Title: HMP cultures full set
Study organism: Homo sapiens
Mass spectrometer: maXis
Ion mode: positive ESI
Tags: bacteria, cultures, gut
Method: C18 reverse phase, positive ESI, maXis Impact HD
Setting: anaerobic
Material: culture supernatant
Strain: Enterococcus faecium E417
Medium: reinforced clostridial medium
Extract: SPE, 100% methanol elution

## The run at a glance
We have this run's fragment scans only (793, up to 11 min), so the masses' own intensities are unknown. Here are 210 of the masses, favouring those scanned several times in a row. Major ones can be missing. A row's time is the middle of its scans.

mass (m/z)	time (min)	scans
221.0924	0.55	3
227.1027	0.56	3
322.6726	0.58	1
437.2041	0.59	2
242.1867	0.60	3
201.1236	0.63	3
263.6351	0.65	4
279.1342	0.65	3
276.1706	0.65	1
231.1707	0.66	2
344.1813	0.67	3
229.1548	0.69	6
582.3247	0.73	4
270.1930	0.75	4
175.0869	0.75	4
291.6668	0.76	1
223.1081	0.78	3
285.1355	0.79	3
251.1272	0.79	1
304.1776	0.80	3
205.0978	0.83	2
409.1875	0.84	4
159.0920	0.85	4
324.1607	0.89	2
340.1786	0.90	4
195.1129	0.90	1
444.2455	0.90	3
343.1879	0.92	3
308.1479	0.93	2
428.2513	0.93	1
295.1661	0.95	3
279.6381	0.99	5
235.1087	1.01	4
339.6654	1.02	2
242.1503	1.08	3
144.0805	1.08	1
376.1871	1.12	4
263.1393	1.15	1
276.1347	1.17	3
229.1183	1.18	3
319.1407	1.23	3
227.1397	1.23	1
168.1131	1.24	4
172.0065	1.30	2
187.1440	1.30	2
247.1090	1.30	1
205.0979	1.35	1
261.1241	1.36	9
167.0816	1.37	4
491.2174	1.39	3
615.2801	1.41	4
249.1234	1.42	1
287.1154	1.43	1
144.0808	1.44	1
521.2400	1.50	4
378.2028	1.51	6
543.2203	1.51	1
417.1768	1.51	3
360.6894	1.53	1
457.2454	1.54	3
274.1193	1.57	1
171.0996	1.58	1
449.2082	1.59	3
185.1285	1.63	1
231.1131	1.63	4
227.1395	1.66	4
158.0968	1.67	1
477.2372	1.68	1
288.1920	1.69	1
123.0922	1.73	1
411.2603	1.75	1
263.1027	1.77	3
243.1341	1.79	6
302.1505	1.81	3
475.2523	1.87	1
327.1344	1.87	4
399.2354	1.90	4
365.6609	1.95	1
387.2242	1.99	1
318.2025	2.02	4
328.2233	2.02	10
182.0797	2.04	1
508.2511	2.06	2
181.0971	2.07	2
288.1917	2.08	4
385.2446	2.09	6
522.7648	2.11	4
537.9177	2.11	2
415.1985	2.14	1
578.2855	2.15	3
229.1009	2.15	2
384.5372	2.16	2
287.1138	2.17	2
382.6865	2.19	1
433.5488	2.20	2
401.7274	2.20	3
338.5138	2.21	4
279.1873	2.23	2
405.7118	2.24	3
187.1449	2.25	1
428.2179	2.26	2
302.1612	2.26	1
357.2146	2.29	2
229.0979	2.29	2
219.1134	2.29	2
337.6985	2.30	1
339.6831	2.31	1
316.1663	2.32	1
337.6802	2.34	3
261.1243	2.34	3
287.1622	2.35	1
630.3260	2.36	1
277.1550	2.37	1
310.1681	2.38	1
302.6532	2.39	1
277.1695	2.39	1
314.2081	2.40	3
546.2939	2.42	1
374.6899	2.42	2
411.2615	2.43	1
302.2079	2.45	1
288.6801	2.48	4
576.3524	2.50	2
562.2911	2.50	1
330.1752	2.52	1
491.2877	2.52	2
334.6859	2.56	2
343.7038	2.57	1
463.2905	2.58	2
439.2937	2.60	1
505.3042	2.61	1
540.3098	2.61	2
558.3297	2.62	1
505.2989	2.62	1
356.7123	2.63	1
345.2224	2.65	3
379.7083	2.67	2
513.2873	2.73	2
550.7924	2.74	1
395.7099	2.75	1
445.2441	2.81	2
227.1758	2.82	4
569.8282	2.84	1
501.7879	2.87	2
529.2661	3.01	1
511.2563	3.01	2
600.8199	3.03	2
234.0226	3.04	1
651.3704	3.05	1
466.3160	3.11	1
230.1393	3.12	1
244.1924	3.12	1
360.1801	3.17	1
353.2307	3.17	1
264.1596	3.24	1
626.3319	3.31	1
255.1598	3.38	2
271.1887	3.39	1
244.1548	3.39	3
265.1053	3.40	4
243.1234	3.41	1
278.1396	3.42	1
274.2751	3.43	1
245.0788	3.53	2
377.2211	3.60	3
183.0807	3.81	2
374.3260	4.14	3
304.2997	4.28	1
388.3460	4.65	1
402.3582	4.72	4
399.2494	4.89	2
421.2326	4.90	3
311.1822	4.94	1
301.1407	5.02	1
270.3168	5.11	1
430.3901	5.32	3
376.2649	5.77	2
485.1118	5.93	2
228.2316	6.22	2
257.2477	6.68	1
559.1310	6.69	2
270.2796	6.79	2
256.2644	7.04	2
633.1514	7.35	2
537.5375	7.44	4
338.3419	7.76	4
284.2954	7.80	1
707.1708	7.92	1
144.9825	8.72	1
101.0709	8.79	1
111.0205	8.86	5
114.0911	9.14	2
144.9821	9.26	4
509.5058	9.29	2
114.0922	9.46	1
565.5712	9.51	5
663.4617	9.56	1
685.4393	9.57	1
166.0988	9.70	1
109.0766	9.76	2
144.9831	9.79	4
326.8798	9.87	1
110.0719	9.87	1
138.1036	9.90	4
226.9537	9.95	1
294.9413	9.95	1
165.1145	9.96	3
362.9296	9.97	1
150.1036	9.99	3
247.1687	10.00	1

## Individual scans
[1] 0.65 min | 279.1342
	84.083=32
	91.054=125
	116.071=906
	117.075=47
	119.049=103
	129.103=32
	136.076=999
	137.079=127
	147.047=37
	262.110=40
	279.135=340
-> Putatively tyrosyl-proline (C14H18N2O4, [M+H]+): NC(Cc1ccc(O)cc1)C(=O)N1CCCC1C(=O)O Regioisomers cannot be ruled out by MS2.
Fragment ions: 279.135 = C14H19N2O4+ precursor; 136.076 = C8H10NO+ tyrosine immonium; 119.049 = C8H7O+; 116.071 = C5H10NO2+ (piece *N1CCCC1C(=O)O); 91.054 = C7H7+ benzyl/tropylium

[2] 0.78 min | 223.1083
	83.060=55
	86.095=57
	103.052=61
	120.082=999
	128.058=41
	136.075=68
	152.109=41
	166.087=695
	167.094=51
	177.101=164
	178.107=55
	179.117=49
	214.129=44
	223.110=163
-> [M+H]+ of C11H14N2O3; probably Glycyl-phenylalanine, NCC(=O)NC(Cc1ccccc1)C(=O)O or a near isomer.

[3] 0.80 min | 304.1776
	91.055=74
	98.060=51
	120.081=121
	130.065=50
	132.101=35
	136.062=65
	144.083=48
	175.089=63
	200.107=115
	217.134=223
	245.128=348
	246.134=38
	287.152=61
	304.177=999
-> [M+H]+ of C15H21N5O2; probably N=C(N)NCCCC1NC(=O)C(Cc2ccccc2)NC1=O or a near isomer. Likely class: Carboxylic acids and derivatives.
Fragment ions: 304.177 = C15H22N5O2+ precursor; 245.128 = C14H17N2O2+; 217.134 = C13H17N2O+; 200.107 = C13H14NO+; 136.062 = C5H6N5+; 132.101 = C6H14NO2+; 130.065 = C9H8N+; 120.081 = C8H10N+; 98.060 = C5H8NO+; 91.055 = C7H7+

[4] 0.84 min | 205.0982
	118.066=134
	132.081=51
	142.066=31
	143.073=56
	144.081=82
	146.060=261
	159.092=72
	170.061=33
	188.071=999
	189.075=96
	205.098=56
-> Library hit: Tryptophan; C11H12N2O2; [M+H]+; NC(Cc1c[nH]c2ccccc12)C(=O)O. Could also be O=C(O)CNCc1c[nH]c2ccccc12.
Fragment ions: 205.098 = C11H13N2O2+ precursor; 188.071 = C11H10NO2+; 170.061 = C11H8NO+; 159.092 = C10H11N2+; 146.060 = C9H8NO+; 144.081 = C10H10N+; 142.066 = C10H8N+; 132.081 = C9H10N+; 118.066 = C8H8N+

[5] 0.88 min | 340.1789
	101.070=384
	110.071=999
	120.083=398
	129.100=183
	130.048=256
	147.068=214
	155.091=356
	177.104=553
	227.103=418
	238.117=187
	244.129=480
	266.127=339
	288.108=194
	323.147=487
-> [M+H]+ of C18H21N5O2; probably Alogliptin, Cn1c(=O)cc(N2CCCC(N)C2)n(Cc2ccccc2C#N)c1=O or a near isomer. This scan alone may not settle the call.
Structure candidates for C18H21N5O2 [M+H]+, most likely first: Alogliptin, Cn1c(=O)cc(N2CCCC(N)C2)n(Cc2ccccc2C#N)c1=O: 40%; other: 60%
Fragment ions: 266.127 = C16H16N3O+; 227.103 = C13H13N3O+•; 155.091 = C6H11N4O+; 147.068 = C9H9NO+•; 110.071 = C5H8N3+; 101.070 = C4H9N2O+

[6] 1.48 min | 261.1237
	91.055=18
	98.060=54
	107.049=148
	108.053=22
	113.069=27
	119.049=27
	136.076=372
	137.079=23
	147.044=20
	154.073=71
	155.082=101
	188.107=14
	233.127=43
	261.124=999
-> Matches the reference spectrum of cyclo(tyrosyl-prolyl). Formula C14H16N2O3, ion [M+H]+, structure O=C1C(Cc2ccc(O)cc2)N=C(O)C2CCCN12.
Fragment ions: 261.124 = C14H17N2O3+ precursor; 233.127 = C13H17N2O2+; 188.107 = C12H14NO+; 155.082 = C7H11N2O2+ (piece *C1N=C(O)C2CCCN2C1=O); 154.073 = C7H10N2O2+•; 147.044 = C9H7O2+; 136.076 = C8H10NO+ tyrosine immonium; 119.049 = C8H7O+; 107.049 = C7H7O+ hydroxybenzyl; 98.060 = C5H8NO+

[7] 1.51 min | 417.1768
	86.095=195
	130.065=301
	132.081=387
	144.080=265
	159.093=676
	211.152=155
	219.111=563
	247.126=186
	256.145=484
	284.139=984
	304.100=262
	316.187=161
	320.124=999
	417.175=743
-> [M+H]+ of C20H24N4O6; probably O=C(O)CC(NC(=O)C(Cc1c[nH]c2ccccc12)NC(=O)C1CCCN1)C(=O)O or a near isomer.
Fragment ions: 417.175 = C20H25N4O6+ precursor; 320.124 = C15H18N3O5+; 316.187 = C17H24N4O2+•; 284.139 = C16H18N3O2+; 247.126 = C10H19N2O5+; 219.111 = C12H15N2O2+; 144.080 = C10H10N+; 132.081 = C9H10N+; 130.065 = C9H8N+

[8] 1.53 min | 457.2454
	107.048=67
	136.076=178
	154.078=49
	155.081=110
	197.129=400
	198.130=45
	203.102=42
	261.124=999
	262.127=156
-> Tentatively Mabetailiamide, CC(C)C1NC(=O)C2CCCN2C(=O)C(Cc2ccc(O)cc2)NC(=O)C2CCCN2C1=O or a related isomer (C24H32N4O5, [M+H]+).
Fragment ions: 261.124 = C14H17N2O3+; 203.102 = C8H15N2O4+; 197.129 = C10H17N2O2+; 155.081 = C7H11N2O2+; 136.076 = C8H10NO+; 107.048 = C7H7O+

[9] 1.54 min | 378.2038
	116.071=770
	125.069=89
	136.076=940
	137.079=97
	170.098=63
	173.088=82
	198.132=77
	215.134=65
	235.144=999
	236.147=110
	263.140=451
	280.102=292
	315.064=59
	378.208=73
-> [M+H]+ of C19H27N3O5; probably Tyr-Val-Pro, CC(C)C(NC(=O)C(N)Cc1ccc(O)cc1)C(=O)N1CCCC1C(=O)O or a near isomer.
Fragment ions: 263.140 = C14H19N2O3+; 235.144 = C13H19N2O2+; 136.076 = C8H10NO+; 116.071 = C5H10NO2+

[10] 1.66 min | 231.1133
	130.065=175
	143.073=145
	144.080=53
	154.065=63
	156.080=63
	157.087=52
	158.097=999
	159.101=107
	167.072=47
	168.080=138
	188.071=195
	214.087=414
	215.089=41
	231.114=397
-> Level 2: Tetrahydroharman-3-carboxylic acid | C13H14N2O2 | [M+H]+ | CC1NC(C(=O)O)Cc2c1[nH]c1ccccc21 No standard was run, so an isomer is possible.
Fragment ions: 231.114 = C13H15N2O2+ precursor; 214.087 = C13H12NO2+; 188.071 = C11H10NO2+; 168.080 = C12H10N+; 158.097 = C11H12N+; 156.080 = C11H10N+; 154.065 = C11H8N+; 144.080 = C10H10N+; 143.073 = C10H9N+•; 130.065 = C9H8N+ indolylmethyl (quinolinium)

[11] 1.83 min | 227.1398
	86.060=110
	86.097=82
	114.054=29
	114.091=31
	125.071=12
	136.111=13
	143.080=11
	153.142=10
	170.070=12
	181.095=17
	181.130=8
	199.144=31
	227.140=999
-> Neutral formula C11H18N2O3 ([M+H]+); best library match cyclo(L-Leu-L-4-Hyp), SMILES CC(C)CC1NC(=O)C2CC(O)CN2C1=O. Isomers are not excluded.
Fragment ions: 227.140 = C11H19N2O3+ precursor; 199.144 = C10H19N2O2+; 143.080 = C6H11N2O2+; 136.111 = C9H14N+; 114.091 = C6H12NO+; 114.054 = C5H8NO2+; 86.097 = C5H12N+; 86.060 = C4H8NO+

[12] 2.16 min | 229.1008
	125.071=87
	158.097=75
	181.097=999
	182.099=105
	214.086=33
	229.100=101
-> Tentatively cyclo(methionylpropyl), CSCCC1NC(=O)C2CCCN2C1=O or a related isomer (C10H16N2O2S, [M+H]+).
Fragment ions: 229.100 = C10H17N2O2S+ precursor; 181.097 = C9H13N2O2+; 125.071 = C6H9N2O+

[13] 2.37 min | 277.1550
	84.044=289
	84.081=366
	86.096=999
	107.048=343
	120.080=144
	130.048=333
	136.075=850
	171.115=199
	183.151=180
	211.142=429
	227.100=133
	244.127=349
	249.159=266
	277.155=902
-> Tentatively Cyclo(Tyr-Leu), CC(C)CC1NC(=O)C(Cc2ccc(O)cc2)NC1=O or a related isomer (C15H20N2O3, [M+H]+).
Structure candidates for C15H20N2O3 [M+H]+, most likely first: Cyclo(Tyr-Leu), CC(C)CC1NC(=O)C(Cc2ccc(O)cc2)NC1=O: 42%; CCC(C)C1NC(=O)C(Cc2ccc(O)cc2)NC1=O: 11%; other: 47%
Fragment ions: 277.155 = C15H21N2O3+ precursor; 249.159 = C14H21N2O2+; 211.142 = C11H19N2O2+; 136.075 = C8H10NO+; 120.080 = C8H10N+; 107.048 = C7H7O+; 86.096 = C5H12N+; 84.081 = C5H10N+; 84.044 = C4H6NO+

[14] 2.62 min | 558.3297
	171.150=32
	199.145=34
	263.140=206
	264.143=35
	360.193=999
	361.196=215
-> [M+H]+ of C29H43N5O6; probably CC(C)C(N)C(=O)NC(C(=O)N1CCCC1C(=O)N1CCCC1C(=O)NC(Cc1ccccc1)C(=O)O)C(C)C or a near isomer.
Fragment ions: 360.193 = C19H26N3O4+; 263.140 = C14H19N2O3+

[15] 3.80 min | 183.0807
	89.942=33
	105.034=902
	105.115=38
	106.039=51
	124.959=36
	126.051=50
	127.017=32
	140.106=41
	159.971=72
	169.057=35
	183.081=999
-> [M+H]+ of C13H10O, probably Benzophenone, O=C(c1ccccc1)c1ccccc1. Likely class: Benzene and substituted derivatives. This scan alone may not settle the call.
Structure candidates for C13H10O [M+H]+, most likely first: Benzophenone, O=C(c1ccccc1)c1ccccc1: 86%; other: 14%
Fragment ions: 183.081 = C13H11O+ precursor; 105.034 = C7H5O+ benzoyl

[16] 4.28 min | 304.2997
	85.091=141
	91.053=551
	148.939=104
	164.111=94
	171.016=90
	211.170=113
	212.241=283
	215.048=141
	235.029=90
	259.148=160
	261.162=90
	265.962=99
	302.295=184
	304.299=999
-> [M]+ of C21H38N: Benzododecinium, CCCCCCCCCCCC[N+](C)(C)Cc1ccccc1, or an isomer much like it.

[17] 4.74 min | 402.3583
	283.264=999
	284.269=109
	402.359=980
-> [M]+ of C23H48NO4; probably 2-hexadecanoyloxyethyl-bis(2-hydroxyethyl)-methylazanium, CCCCCCCCCCCCCCCC(=O)OCC[N+](C)(CCO)CCO or a near isomer.
Fragment ions: 402.359 = C23H48NO4+ precursor; 283.264 = C18H35O2+

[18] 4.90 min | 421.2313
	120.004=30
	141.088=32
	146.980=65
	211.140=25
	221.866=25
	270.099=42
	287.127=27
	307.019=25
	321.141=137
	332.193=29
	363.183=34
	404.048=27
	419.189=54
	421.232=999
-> Tentatively Tri(butoxyethyl)phosphate, CCCCOCCOP(=O)(OCCOCCCC)OCCOCCCC (C18H39O7P, [M+Na]+).

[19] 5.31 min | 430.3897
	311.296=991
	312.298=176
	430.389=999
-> Tentatively bis(2-hydroxyethyl)-methyl-(2-octadecanoyloxyethyl)azanium, CCCCCCCCCCCCCCCCCC(=O)OCC[N+](C)(CCO)CCO or a related isomer (C25H52NO4, [M]+).
Fragment ions: 430.389 = C25H52NO4+ precursor; 311.296 = C20H39O2+

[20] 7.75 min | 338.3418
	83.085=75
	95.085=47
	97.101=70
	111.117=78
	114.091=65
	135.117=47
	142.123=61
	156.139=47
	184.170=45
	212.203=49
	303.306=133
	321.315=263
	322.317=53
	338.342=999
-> FA 22:1 amide, C22H43NO, [M+H]+ (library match).
Fragment ions: 338.342 = C22H44NO+ precursor; 321.315 = C22H41O+; 303.306 = C22H39+; 184.170 = C11H22NO+; 156.139 = C9H18NO+; 142.123 = C8H16NO+; 135.117 = C10H15+; 114.091 = C6H12NO+; 111.117 = C8H15+; 97.101 = C7H13+; 95.085 = C7H11+; 83.085 = C6H11+

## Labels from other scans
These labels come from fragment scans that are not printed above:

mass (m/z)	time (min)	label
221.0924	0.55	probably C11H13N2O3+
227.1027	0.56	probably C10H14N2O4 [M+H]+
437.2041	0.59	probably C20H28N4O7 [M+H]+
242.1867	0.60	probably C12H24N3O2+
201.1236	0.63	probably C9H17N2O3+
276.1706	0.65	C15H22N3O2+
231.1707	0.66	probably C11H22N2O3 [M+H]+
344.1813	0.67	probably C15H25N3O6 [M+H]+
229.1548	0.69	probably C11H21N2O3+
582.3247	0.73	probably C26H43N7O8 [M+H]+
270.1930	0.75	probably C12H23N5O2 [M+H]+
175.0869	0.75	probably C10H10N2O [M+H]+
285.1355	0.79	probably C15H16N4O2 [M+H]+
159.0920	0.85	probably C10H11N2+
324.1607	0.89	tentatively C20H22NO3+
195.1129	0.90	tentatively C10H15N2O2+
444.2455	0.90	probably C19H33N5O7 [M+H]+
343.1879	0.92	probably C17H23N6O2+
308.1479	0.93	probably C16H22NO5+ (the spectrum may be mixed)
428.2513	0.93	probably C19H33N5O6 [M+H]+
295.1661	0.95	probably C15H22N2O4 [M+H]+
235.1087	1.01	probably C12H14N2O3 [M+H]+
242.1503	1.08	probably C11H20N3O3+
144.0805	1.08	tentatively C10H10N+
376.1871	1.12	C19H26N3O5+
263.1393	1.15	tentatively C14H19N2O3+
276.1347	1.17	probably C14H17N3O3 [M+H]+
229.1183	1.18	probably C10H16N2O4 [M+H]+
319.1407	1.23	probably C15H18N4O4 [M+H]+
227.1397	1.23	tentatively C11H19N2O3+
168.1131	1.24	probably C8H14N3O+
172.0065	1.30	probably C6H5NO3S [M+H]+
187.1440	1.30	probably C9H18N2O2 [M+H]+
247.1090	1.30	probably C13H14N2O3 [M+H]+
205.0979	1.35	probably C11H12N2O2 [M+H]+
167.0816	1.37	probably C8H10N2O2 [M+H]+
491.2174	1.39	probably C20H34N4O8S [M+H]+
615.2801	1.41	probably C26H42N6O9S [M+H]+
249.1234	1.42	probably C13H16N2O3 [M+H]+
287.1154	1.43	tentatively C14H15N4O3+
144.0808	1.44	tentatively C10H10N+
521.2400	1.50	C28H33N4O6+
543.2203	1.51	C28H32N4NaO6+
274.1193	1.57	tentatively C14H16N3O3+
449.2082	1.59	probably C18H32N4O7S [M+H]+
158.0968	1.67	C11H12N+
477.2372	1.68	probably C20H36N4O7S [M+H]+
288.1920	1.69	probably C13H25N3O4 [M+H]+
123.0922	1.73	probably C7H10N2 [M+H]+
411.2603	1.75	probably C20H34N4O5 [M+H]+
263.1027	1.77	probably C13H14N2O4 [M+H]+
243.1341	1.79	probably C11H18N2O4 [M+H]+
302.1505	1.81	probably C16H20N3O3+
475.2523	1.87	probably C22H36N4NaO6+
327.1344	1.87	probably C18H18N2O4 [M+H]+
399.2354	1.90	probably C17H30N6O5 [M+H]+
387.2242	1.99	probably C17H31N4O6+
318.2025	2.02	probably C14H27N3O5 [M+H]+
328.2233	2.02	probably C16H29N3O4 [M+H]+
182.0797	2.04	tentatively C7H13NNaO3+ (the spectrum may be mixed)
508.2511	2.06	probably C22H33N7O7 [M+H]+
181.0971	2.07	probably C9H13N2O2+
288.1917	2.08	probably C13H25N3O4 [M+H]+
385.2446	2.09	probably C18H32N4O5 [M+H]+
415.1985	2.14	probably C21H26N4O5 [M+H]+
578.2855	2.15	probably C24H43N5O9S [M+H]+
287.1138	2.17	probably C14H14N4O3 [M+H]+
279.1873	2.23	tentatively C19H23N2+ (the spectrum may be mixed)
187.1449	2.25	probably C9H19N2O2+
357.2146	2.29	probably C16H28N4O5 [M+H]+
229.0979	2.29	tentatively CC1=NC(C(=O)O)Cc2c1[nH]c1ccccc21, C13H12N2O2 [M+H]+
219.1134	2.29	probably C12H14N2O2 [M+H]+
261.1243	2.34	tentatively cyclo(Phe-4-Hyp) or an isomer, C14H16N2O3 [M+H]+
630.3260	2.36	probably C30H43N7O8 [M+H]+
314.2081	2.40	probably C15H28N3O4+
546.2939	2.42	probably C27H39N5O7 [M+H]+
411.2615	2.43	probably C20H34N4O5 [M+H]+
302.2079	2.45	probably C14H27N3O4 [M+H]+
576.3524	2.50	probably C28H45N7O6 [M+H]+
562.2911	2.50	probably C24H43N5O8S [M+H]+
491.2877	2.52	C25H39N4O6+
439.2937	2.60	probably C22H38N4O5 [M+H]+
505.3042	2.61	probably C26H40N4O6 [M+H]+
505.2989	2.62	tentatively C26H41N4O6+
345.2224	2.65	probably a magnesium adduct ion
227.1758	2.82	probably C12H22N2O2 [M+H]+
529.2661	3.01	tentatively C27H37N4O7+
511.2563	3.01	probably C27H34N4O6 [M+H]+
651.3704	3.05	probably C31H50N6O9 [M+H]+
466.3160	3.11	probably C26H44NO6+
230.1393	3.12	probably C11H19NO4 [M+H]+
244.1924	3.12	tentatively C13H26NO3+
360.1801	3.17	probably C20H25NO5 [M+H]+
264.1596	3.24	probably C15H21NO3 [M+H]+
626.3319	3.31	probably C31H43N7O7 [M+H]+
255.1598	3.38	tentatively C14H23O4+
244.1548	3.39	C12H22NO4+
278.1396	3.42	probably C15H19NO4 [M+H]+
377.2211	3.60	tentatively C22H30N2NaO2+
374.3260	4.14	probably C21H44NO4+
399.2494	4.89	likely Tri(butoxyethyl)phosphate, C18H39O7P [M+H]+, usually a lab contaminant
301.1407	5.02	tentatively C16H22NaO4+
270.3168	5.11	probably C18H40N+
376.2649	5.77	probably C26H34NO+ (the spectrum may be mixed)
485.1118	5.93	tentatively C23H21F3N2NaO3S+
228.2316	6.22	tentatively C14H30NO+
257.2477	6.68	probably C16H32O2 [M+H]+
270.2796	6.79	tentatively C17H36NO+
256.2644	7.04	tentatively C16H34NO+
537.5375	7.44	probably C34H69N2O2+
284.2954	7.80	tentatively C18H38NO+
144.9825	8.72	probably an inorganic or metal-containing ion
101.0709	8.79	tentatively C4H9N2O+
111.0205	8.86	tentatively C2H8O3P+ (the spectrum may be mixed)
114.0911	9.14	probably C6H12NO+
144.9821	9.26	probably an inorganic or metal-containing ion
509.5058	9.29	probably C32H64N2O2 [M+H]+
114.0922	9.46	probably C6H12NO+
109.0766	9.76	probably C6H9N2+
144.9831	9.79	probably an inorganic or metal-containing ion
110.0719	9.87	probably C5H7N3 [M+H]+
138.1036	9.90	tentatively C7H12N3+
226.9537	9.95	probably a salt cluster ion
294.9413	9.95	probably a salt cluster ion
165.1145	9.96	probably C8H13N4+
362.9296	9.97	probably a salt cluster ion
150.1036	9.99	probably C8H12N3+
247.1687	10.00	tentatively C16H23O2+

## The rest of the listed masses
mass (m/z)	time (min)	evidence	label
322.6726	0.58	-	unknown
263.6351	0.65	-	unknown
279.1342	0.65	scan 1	putatively tyrosyl-proline, C14H18N2O4 [M+H]+
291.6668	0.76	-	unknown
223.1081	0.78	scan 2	likely Glycyl-phenylalanine or an isomer, C11H14N2O3 [M+H]+
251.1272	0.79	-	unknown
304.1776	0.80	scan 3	likely N=C(N)NCCCC1NC(=O)C(Cc2ccccc2)NC1=O or an isomer, C15H21N5O2 [M+H]+
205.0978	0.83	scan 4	putatively Tryptophan or an isomer, C11H12N2O2 [M+H]+
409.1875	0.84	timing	probably [2M+H]+ of the molecule that gives 205.0978 (putatively Tryptophan or an isomer)
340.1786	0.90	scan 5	likely Alogliptin or an isomer, C18H21N5O2 [M+H]+
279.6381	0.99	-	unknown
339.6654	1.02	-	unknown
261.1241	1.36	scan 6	putatively cyclo(tyrosyl-prolyl), C14H16N2O3 [M+H]+
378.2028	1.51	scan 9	likely Tyr-Val-Pro or an isomer, C19H27N3O5 [M+H]+
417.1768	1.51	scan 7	likely O=C(O)CC(NC(=O)C(Cc1c[nH]c2ccccc12)NC(=O)C1CCCN1)C(=O)O or an isomer, C20H24N4O6 [M+H]+
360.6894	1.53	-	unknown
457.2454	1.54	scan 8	tentatively Mabetailiamide or an isomer, C24H32N4O5 [M+H]+
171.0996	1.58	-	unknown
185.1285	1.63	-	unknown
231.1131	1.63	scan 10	putatively Tetrahydroharman-3-carboxylic acid, C13H14N2O2 [M+H]+
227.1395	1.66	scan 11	putatively cyclo(L-Leu-L-4-Hyp) or an isomer, C11H18N2O3 [M+H]+
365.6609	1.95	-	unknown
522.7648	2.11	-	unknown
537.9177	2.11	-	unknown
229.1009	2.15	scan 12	tentatively cyclo(methionylpropyl) or an isomer, C10H16N2O2S [M+H]+
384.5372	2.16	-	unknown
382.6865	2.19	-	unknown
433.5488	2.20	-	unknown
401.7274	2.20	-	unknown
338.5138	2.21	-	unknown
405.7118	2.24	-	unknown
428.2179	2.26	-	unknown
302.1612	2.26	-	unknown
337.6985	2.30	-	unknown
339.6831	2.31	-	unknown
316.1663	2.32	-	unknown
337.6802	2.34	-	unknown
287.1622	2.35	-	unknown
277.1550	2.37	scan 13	tentatively Cyclo(Tyr-Leu) or an isomer, C15H20N2O3 [M+H]+
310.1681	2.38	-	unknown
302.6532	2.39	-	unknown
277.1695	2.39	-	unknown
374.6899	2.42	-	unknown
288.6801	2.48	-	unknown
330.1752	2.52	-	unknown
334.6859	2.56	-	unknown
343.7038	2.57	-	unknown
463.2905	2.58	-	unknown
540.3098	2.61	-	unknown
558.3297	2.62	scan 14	likely CC(C)C(N)C(=O)NC(C(=O)N1CCCC1C(=O)N1CCCC1C(=O)NC(Cc1ccccc1)C(=O)O)C(C)C or an isomer, C29H43N5O6 [M+H]+
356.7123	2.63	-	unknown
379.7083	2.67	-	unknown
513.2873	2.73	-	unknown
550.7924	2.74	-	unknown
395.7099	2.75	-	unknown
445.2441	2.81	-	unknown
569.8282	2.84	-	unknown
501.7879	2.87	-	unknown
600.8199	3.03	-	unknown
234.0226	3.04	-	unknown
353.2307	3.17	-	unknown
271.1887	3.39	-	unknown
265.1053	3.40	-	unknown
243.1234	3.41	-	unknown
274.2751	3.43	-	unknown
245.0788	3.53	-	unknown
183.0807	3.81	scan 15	likely Benzophenone, C13H10O [M+H]+, usually a lab contaminant
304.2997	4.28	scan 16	likely Benzododecinium or an isomer, C21H38N [M]+, usually a lab contaminant
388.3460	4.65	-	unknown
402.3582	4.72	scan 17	likely 2-hexadecanoyloxyethyl-bis(2-hydroxyethyl)-methylazanium or an isomer, C23H48NO4 [M]+, usually a lab contaminant
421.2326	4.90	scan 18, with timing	probably [M+Na]+ of the molecule that gives 399.2494 (likely Tri(butoxyethyl)phosphate), usually a lab contaminant
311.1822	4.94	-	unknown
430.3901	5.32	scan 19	tentatively bis(2-hydroxyethyl)-methyl-(2-octadecanoyloxyethyl)azanium or an isomer, C25H52NO4 [M]+, usually a lab contaminant
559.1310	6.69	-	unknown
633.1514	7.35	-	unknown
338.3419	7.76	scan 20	putatively FA 22:1 amide, C22H43NO [M+H]+, usually a lab contaminant
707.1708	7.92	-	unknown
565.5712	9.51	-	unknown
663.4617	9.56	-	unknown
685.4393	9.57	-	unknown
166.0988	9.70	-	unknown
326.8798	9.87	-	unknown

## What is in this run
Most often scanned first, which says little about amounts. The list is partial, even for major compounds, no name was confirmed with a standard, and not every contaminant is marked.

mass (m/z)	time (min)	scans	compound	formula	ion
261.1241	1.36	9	putatively cyclo(tyrosyl-prolyl)	C14H16N2O3	[M+H]+
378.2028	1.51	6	likely Tyr-Val-Pro or an isomer	C19H27N3O5	[M+H]+
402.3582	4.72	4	likely 2-hexadecanoyloxyethyl-bis(2-hydroxyethyl)-methylazanium or an isomer, usually a lab contaminant	C23H48NO4	[M]+
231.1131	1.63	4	putatively Tetrahydroharman-3-carboxylic acid	C13H14N2O2	[M+H]+
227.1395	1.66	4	putatively cyclo(L-Leu-L-4-Hyp) or an isomer	C11H18N2O3	[M+H]+
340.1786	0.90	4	likely Alogliptin or an isomer	C18H21N5O2	[M+H]+
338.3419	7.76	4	putatively FA 22:1 amide, usually a lab contaminant	C22H43NO	[M+H]+
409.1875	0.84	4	putatively Tryptophan or an isomer	C11H12N2O2	probably [2M+H]+
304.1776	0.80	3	likely N=C(N)NCCCC1NC(=O)C(Cc2ccccc2)NC1=O or an isomer	C15H21N5O2	[M+H]+
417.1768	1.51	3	likely O=C(O)CC(NC(=O)C(Cc1c[nH]c2ccccc12)NC(=O)C1CCCN1)C(=O)O or an isomer	C20H24N4O6	[M+H]+
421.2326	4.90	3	likely Tri(butoxyethyl)phosphate, usually a lab contaminant	C18H39O7P	probably [M+Na]+
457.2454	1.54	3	tentatively Mabetailiamide or an isomer	C24H32N4O5	[M+H]+
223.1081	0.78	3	likely Glycyl-phenylalanine or an isomer	C11H14N2O3	[M+H]+
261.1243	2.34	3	tentatively cyclo(Phe-4-Hyp) or an isomer	C14H16N2O3	[M+H]+
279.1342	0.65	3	putatively tyrosyl-proline	C14H18N2O4	[M+H]+
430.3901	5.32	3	tentatively bis(2-hydroxyethyl)-methyl-(2-octadecanoyloxyethyl)azanium or an isomer, usually a lab contaminant	C25H52NO4	[M]+
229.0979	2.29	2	tentatively CC1=NC(C(=O)O)Cc2c1[nH]c1ccccc21	C13H12N2O2	[M+H]+
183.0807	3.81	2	likely Benzophenone, usually a lab contaminant	C13H10O	[M+H]+
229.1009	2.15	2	tentatively cyclo(methionylpropyl) or an isomer	C10H16N2O2S	[M+H]+
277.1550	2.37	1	tentatively Cyclo(Tyr-Leu) or an isomer	C15H20N2O3	[M+H]+
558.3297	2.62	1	likely CC(C)C(N)C(=O)NC(C(=O)N1CCCC1C(=O)N1CCCC1C(=O)NC(Cc1ccccc1)C(=O)O)C(C)C or an isomer	C29H43N5O6	[M+H]+
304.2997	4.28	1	likely Benzododecinium or an isomer, usually a lab contaminant	C21H38N	[M]+